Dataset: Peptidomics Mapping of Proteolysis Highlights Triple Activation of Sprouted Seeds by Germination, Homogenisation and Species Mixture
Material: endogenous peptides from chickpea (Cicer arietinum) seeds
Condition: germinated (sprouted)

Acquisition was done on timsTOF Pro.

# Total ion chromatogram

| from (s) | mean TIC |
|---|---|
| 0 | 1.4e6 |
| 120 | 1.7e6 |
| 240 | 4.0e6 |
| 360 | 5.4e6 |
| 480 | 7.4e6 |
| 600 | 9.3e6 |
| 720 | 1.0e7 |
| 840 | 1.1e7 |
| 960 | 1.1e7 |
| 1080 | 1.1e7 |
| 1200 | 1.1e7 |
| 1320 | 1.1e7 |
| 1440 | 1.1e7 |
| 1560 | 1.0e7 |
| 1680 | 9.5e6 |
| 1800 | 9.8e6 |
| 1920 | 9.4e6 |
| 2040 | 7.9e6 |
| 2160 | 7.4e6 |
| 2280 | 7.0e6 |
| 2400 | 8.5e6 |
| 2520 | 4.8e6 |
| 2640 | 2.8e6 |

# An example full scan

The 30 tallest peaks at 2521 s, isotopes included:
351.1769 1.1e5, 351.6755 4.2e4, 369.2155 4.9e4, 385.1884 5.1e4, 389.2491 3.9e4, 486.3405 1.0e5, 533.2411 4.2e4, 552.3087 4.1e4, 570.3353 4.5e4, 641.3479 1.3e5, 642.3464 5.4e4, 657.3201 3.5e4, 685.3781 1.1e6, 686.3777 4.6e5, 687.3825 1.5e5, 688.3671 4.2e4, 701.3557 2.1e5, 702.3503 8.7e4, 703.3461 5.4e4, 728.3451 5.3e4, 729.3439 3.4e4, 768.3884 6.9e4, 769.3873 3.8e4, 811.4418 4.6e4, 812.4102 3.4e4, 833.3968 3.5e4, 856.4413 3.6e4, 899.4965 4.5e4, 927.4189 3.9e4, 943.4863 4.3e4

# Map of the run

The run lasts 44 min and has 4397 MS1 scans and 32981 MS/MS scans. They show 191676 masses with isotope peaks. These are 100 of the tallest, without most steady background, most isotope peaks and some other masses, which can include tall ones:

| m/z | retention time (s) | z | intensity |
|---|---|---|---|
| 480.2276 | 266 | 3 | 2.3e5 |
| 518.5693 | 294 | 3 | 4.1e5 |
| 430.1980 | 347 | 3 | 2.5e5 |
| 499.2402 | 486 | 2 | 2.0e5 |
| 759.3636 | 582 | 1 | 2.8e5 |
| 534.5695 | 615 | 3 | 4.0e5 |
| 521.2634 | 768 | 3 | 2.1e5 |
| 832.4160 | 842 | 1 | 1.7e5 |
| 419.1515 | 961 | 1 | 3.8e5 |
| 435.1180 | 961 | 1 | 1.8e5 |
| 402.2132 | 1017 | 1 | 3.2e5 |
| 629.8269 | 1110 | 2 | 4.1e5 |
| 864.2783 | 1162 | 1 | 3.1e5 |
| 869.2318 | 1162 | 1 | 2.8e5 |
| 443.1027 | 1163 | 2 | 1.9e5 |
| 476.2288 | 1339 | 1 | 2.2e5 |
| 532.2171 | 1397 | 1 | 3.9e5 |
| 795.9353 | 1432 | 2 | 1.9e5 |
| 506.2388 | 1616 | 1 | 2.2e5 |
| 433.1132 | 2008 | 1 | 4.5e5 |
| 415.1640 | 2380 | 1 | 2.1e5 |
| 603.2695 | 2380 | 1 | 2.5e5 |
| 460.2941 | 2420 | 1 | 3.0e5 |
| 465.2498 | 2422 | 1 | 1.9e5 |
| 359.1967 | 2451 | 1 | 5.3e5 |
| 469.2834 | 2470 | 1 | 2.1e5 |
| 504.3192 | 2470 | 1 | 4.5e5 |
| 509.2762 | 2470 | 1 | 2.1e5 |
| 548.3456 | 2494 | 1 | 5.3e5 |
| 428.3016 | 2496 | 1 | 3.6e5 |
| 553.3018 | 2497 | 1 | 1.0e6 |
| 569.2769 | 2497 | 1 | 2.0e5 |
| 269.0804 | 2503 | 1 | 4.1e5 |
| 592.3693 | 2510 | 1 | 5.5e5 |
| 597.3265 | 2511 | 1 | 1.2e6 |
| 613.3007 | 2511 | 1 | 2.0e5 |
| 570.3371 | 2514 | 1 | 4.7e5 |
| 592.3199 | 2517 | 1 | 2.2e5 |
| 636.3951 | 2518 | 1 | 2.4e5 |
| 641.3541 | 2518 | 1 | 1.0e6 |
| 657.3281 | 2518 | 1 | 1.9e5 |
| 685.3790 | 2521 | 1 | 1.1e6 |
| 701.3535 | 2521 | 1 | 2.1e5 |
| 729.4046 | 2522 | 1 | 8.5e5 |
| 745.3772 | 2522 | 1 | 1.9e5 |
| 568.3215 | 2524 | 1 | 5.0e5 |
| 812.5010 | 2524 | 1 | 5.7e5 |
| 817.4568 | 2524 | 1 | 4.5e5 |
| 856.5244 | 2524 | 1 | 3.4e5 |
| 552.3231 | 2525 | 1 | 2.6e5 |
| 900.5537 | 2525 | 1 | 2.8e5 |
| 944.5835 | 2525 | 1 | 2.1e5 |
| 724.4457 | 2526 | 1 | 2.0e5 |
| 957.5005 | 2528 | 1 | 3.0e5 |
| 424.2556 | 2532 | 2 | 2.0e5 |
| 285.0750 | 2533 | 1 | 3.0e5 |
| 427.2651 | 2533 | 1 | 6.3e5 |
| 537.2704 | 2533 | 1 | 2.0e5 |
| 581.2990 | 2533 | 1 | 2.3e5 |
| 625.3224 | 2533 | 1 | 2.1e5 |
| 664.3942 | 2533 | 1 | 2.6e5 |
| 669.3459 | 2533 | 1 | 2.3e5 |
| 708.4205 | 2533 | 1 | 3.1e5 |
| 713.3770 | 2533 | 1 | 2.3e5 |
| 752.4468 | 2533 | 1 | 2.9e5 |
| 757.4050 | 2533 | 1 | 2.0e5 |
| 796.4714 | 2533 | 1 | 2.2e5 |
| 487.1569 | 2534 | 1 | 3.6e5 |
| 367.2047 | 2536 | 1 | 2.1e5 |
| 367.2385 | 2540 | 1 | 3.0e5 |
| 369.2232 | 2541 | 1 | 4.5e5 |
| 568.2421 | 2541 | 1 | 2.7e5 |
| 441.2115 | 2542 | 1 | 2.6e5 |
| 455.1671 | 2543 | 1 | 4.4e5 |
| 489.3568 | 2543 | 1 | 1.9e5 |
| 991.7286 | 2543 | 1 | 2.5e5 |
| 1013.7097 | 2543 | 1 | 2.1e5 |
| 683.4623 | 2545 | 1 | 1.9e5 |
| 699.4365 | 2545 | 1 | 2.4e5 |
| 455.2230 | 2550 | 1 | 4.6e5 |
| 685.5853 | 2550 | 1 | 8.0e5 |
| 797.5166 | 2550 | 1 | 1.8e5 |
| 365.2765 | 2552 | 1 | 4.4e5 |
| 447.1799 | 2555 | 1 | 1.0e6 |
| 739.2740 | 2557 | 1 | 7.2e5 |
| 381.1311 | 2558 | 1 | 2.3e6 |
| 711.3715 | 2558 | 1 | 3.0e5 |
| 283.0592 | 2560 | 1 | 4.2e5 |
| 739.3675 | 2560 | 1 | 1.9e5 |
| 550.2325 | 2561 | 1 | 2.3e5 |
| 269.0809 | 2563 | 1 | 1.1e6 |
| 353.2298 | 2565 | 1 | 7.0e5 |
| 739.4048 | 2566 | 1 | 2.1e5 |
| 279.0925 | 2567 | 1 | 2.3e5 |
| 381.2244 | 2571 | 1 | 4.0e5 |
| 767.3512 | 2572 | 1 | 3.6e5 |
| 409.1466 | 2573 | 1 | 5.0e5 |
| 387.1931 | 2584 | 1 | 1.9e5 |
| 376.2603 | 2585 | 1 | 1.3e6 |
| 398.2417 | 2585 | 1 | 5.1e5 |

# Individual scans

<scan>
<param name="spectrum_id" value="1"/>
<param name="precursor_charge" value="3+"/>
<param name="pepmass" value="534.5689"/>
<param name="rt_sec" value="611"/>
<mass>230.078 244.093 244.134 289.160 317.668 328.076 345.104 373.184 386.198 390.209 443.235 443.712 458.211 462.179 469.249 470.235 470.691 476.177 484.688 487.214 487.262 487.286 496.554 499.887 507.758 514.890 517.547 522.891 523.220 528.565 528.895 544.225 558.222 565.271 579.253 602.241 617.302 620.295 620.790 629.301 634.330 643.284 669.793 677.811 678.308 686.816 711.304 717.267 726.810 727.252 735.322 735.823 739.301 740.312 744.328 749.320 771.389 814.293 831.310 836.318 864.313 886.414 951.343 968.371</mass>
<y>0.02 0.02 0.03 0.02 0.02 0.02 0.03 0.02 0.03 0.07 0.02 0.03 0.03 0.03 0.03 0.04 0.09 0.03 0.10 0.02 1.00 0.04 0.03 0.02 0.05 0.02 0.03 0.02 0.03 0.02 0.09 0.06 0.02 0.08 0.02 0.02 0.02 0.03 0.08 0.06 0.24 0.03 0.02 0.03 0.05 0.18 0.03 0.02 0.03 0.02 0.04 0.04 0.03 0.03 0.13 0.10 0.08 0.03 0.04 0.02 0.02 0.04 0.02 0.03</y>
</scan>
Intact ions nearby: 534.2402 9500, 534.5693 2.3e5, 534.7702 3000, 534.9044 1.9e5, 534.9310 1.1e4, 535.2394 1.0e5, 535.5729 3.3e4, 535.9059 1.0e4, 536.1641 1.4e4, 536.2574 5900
Peptide: NDDQDKDHFPTNR
Confidence: high, 99%
Fragment ions: 487.262 (y4), 634.330 (y5), 686.816 (y11++), 744.328 (y12++), 484.688 (b8++), 528.895 (parent-NH3+++), 771.389 (y6), 565.271 (y9++), 620.790 (y10-NH3++), 390.209 (y3), 629.301 (y10++), 507.758 (y8++), 678.308 (y11-NH3++), 470.235 (y4-NH3), 886.414 (y7), 831.310 (b7), 735.823 (y12-H2O++ iso1), 735.322 (y12-H2O++), 386.198 (y6++), 496.554 (y12+++), 968.371 (b8), 458.211 (y11+++), 620.295 (y10-H2O++), 469.249 (y4-H2O), 443.712 (y7++), 476.177 (b8-NH3++), 244.134 (y4++), 345.104 (b3), 677.811 (y11-H2O++), 558.222 (b9++), 230.078 (b2), 373.184 (y3-NH3), 951.343 (b8-NH3), 487.214 (internal DQDK), 528.565 (parent-H2O+++), 289.160 (y2), 617.302 (y5-NH3), 317.668 (y5++), 328.076 (b3-NH3), 244.093 (internal DQ)

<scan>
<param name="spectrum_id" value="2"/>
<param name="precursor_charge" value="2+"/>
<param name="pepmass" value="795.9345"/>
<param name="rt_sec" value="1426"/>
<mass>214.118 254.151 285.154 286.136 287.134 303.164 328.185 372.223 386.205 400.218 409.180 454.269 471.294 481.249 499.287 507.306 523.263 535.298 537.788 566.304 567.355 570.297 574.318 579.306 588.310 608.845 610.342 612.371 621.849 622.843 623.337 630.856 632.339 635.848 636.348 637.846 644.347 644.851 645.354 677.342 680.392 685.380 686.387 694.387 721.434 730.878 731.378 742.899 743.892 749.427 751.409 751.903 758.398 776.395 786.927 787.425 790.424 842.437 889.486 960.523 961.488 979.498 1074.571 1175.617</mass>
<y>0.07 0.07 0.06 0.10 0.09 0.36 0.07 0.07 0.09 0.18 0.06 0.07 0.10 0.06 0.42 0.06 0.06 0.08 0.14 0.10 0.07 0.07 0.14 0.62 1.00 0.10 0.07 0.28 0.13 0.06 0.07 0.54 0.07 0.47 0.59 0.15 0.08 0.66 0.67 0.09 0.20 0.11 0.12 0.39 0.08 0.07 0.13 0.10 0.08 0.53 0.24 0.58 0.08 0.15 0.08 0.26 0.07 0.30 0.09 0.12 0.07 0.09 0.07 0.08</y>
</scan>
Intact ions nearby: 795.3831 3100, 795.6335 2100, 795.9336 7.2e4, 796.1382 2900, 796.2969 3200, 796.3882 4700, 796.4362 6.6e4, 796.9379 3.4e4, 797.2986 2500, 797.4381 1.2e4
Peptide: ITGQVLHPNGGTIVNA
Confidence: high, 99%
Fragment ions: 588.310 (b12++), 645.354 (b13++ iso1), 644.851 (b13++), 579.306 (b12-H2O++), 636.348 (b13-NH3++), 749.427 (b7), 635.848 (b13-H2O++), 499.287 (b5), 694.387 (b14++), 303.164 (y3), 842.437 (y9), 612.371 (b6), 787.425 (parent-NH3++), 751.409 (b15++), 400.218 (b4), 574.318 (y6), 537.788 (b11++), 731.378 (y15-NH3++ iso1), 960.523 (b9), 685.380 (b14-H2O++), 286.136 (y3-NH3), 742.899 (b15-NH3++), 471.294 (a5), 386.205 (internal TGQV), 979.498 (y10), 287.134 (internal TGQ), 721.434 (a7), 786.927 (parent-H2O++), 1175.617 (b12), 730.878 (y15-NH3++), 1074.571 (b11), 254.151 (b3-H2O), 372.223 (a4), 961.488 (y10-H2O), 214.118 (internal VN), 481.249 (y10-H2O++), 285.154 (y3-H2O)

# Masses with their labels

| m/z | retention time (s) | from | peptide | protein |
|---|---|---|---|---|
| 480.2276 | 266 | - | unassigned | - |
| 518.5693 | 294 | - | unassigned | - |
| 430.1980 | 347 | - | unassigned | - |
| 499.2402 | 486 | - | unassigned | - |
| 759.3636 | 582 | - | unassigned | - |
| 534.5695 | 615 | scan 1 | NDDQDKDHFPTNR | Late embryogenesis abundant protein 2 (O49817) |
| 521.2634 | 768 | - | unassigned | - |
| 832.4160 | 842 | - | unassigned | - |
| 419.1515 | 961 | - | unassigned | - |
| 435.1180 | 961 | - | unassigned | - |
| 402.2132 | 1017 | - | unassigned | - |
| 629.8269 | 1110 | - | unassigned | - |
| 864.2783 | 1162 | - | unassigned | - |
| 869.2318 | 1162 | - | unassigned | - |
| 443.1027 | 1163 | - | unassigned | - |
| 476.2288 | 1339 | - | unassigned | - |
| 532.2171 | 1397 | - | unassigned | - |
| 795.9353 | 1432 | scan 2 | ITGQVLHPNGGTIVNA | NADPH-dependent aldehyde reductase 1, chloroplastic-like (A0A1S2XVM2) |
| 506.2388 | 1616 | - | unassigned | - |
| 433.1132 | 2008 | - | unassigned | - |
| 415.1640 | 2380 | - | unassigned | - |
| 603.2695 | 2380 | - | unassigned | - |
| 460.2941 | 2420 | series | probably a PEG-type polymer or detergent, one of a series 44.026 Da apart in neutral mass | - |
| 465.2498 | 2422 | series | probably a PEG-type polymer or detergent, one of a series 44.026 Da apart in neutral mass | - |
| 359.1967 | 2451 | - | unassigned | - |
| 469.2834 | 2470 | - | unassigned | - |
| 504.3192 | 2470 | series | probably a PEG-type polymer or detergent, one of a series 44.026 Da apart in neutral mass | - |
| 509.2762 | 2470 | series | probably a PEG-type polymer or detergent, one of a series 44.026 Da apart in neutral mass | - |
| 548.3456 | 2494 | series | probably a PEG-type polymer or detergent, one of a series 44.026 Da apart in neutral mass | - |
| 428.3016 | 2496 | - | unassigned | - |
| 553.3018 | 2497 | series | probably a PEG-type polymer or detergent, one of a series 44.026 Da apart in neutral mass | - |
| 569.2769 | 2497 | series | probably a PEG-type polymer or detergent, one of a series 44.026 Da apart in neutral mass | - |
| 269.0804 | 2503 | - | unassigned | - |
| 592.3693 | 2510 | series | probably a PEG-type polymer or detergent, one of a series 44.026 Da apart in neutral mass | - |
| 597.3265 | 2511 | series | probably a PEG-type polymer or detergent, one of a series 44.026 Da apart in neutral mass | - |
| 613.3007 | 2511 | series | probably a PEG-type polymer or detergent, one of a series 44.026 Da apart in neutral mass | - |
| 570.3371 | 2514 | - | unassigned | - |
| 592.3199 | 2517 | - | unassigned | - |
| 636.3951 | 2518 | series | probably a PEG-type polymer or detergent, one of a series 44.026 Da apart in neutral mass | - |
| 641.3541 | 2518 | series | probably a PEG-type polymer or detergent, one of a series 44.026 Da apart in neutral mass | - |
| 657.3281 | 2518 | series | probably a PEG-type polymer or detergent, one of a series 44.026 Da apart in neutral mass | - |
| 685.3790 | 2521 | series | probably a PEG-type polymer or detergent, one of a series 44.026 Da apart in neutral mass | - |
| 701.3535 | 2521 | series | probably a PEG-type polymer or detergent, one of a series 44.026 Da apart in neutral mass | - |
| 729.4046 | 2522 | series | probably a PEG-type polymer or detergent, one of a series 44.026 Da apart in neutral mass | - |
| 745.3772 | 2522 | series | probably a PEG-type polymer or detergent, one of a series 44.026 Da apart in neutral mass | - |
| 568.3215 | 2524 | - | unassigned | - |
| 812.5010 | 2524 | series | probably a PEG-type polymer or detergent, one of a series 44.026 Da apart in neutral mass | - |
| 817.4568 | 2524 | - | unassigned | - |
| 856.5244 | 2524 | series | probably a PEG-type polymer or detergent, one of a series 44.026 Da apart in neutral mass | - |
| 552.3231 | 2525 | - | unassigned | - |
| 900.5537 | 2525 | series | probably a PEG-type polymer or detergent, one of a series 44.026 Da apart in neutral mass | - |
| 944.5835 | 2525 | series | probably a PEG-type polymer or detergent, one of a series 44.026 Da apart in neutral mass | - |
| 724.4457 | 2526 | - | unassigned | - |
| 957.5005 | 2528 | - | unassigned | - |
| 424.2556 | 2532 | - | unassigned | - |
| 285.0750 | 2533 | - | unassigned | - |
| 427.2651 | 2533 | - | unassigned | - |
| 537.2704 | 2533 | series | probably a PEG-type polymer or detergent, one of a series 44.026 Da apart in neutral mass | - |
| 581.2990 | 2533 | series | probably a PEG-type polymer or detergent, one of a series 44.026 Da apart in neutral mass | - |
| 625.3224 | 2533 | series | probably a PEG-type polymer or detergent, one of a series 44.026 Da apart in neutral mass | - |
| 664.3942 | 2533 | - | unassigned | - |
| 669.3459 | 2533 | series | probably a PEG-type polymer or detergent, one of a series 44.026 Da apart in neutral mass | - |
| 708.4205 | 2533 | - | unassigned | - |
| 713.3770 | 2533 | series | probably a PEG-type polymer or detergent, one of a series 44.026 Da apart in neutral mass | - |
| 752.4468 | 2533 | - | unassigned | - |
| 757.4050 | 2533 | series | probably a PEG-type polymer or detergent, one of a series 44.026 Da apart in neutral mass | - |
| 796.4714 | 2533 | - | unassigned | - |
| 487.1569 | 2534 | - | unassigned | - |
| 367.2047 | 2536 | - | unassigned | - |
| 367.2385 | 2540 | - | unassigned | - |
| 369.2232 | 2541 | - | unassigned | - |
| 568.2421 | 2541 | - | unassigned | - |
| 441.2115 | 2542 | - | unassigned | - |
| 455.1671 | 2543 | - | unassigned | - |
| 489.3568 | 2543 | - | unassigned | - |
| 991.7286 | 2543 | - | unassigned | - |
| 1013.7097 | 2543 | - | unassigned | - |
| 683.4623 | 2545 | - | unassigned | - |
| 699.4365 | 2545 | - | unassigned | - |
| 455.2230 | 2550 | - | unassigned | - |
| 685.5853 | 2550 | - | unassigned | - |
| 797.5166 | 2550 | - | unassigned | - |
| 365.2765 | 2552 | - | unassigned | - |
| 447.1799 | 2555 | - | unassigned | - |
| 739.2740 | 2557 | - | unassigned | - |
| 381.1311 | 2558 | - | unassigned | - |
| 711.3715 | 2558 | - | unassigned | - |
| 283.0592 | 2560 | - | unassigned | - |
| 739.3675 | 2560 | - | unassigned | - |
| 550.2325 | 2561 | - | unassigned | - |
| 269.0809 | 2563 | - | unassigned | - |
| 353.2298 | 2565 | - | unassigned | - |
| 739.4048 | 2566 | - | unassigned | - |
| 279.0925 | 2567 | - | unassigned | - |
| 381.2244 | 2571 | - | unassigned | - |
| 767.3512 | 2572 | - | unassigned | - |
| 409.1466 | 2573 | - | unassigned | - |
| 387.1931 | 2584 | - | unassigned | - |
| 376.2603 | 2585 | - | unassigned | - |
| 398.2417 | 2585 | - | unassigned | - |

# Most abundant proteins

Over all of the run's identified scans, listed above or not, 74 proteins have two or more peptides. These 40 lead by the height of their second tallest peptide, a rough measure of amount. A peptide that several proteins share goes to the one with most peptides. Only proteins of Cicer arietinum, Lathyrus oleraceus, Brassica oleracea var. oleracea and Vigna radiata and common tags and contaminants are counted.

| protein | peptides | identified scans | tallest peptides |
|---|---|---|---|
| Late embryogenesis abundant protein 2 (O49817) | 28 | 99 | 4.0e5 1.5e5 1.1e5 |
| Oleosin (LOC101488878, A0A1S2Y8R4) | 26 | 48 | 1.4e5 1.2e5 5.2e4 |
| Seed biotin-containing protein SBP65 (LOC101504303, A0A1S2XET4) | 222 | 406 | 1.1e5 1.1e5 1.0e5 |
| P24 oleosin (LOC101509783, A0A1S2XJM3) | 50 | 137 | 1.2e5 1.1e5 1.0e5 |
| P24 oleosin-like (LOC101492171, A0A1S2XSP2) | 39 | 94 | 1.3e5 1.1e5 7.9e4 |
| NADPH-dependent aldehyde reductase 1, chloroplastic-like (LOC101506833, A0A1S2XVM2) | 42 | 127 | 1.9e5 1.0e5 8.8e4 |
| Dehydrin DHN3 (DHN, A0A1S2Z0P8) | 65 | 176 | 1.1e5 8.5e4 7.0e4 |
| NADPH-dependent aldehyde reductase 1, chloroplastic-like (LOC101505375, A0A1S2YP40) | 59 | 152 | 9.1e4 6.7e4 6.1e4 |
| Vicilin-like (LOC101510695, A0A1S2Y087) | 24 | 54 | 8.5e4 6.3e4 5.6e4 |
| Late embryogenesis abundant protein At3g53040 (LOC101492177, A0A1S3E2A8) | 66 | 117 | 6.7e4 5.9e4 5.1e4 |
| Oil body-associated protein 2C (LOC101492455, A0A1S2XCR9) | 13 | 51 | 9.1e4 5.5e4 2.5e4 |
| Uncharacterized protein LOC101498325 (LOC101498325, A0A3Q7XRS6) | 25 | 39 | 7.4e4 4.5e4 3.5e4 |
| Peroxiredoxin (LOC101507526, A0A1S2YGY5) | 81 | 190 | 1.0e5 4.4e4 4.1e4 |
| Late embryogenesis abundant protein D-34-like (LOC101515330, A0A1S2XYX3) | 34 | 62 | 4.4e4 4.3e4 3.0e4 |
| LEA 4 protein (LOC101506718, E7BSD7) | 22 | 53 | 4.4e4 4.3e4 3.0e4 |
| Alpha-1,4 glucan phosphorylase (LOC101506144, A0A1S2XHJ1) | 27 | 45 | 4.7e4 4.3e4 1.9e4 |
| Actin-101-like (LOC101501090, A0A1S2X9D4) | 43 | 82 | 4.2e4 3.7e4 1.7e4 |
| Glyceraldehyde-3-phosphate dehydrogenase (GAPDH, A0A3Q7K878) | 37 | 57 | 7.5e4 3.3e4 2.0e4 |
| Embryonic protein DC-8-like (LOC101509550, A0A1S2YPX2) | 97 | 138 | 4.5e4 3.0e4 2.6e4 |
| Late embryogenesis abundant protein At3g53040-like (LOC101494467, A0A1S2Y0W2) | 71 | 103 | 2.9e4 2.9e4 2.7e4 |
| Alcohol dehydrogenase 1 (LOC101488883, A0A1S2YBZ6) | 31 | 60 | 2.5e4 2.5e4 2.4e4 |
| Legumin (leg3, Q9SMJ4) | 21 | 38 | 2.8e4 2.5e4 1.9e4 |
| Retrotransposon gag domain-containing protein (A0A0D3E491, Brassica oleracea) | 2 | 6 | 9.3e4 2.3e4 |
| Vicilin-like (LOC101515515, A0A1S2XQR4) | 42 | 72 | 2.1e4 1.5e4 1.5e4 |
| Late embryogenesis abundant protein D-34-like (LOC101501996, A0A1S2XXH2) | 14 | 16 | 1.7e4 1.5e4 1.3e4 |
| Lipoxygenase (LOC101491605, A0A3Q7YAD4) | 12 | 20 | 1.5e4 1.4e4 1.1e4 |
| Late embryogenesis abundant protein D-34-like isoform X1 (LOC101495601, A0A1S3DX03) | 28 | 42 | 2.2e4 1.3e4 1.1e4 |
| Glutathione peroxidase (LOC101488996, A0A1S2YEV0) | 14 | 28 | 1.7e4 1.2e4 1.2e4 |
| Polyubiquitin (PU1, P69322, Pisum sativum) | 8 | 10 | 1.6e4 1.2e4 8300 |
| phosphopyruvate hydratase (LOC101497047, A0A3Q7XWI9) | 27 | 46 | 1.7e4 1.1e4 1.1e4 |
| 17.5 kDa class I heat shock protein-like (LOC101513658, A0A1S2XNB4) | 16 | 30 | 8.0e4 1.1e4 1.0e4 |
| Elongation factor 1-alpha (Q41011, Pisum sativum) | 11 | 19 | 1.4e4 1.1e4 1.1e4 |
| Glyceraldehyde-3-phosphate dehydrogenase (LOC101491257, A0A1S2YBD0) | 8 | 9 | 2.8e4 1.1e4 9500 |
| Uncharacterized protein LOC101490401 (LOC101490401, A0A1S2Y859) | 4 | 7 | 1.1e4 1.1e4 4500 |
| Peroxygenase isoform X1 (LOC101510360, A0A1S2XXQ4) | 8 | 13 | 2.6e4 9800 9400 |
| Pescadillo homolog (LOC101497235, A0A1S2YRD1) | 3 | 6 | 1.1e4 9100 7400 |
| LIM domain-containing protein A-like isoform X1 (LOC101511316, A0A1S2Z626) | 19 | 26 | 9700 8400 7600 |
| Oil body-associated protein 1A (LOC101500351, A0A1S2YB75) | 5 | 8 | 1.0e4 8400 8000 |
| GTP-binding nuclear protein (LOC101488432, Q9FSZ5) | 3 | 6 | 3.7e4 8300 4000 |
| Caffeoyl-CoA O-methyltransferase 5-like (LOC101500474, A0A3Q7Y3A7) | 2 | 4 | 9100 8100 |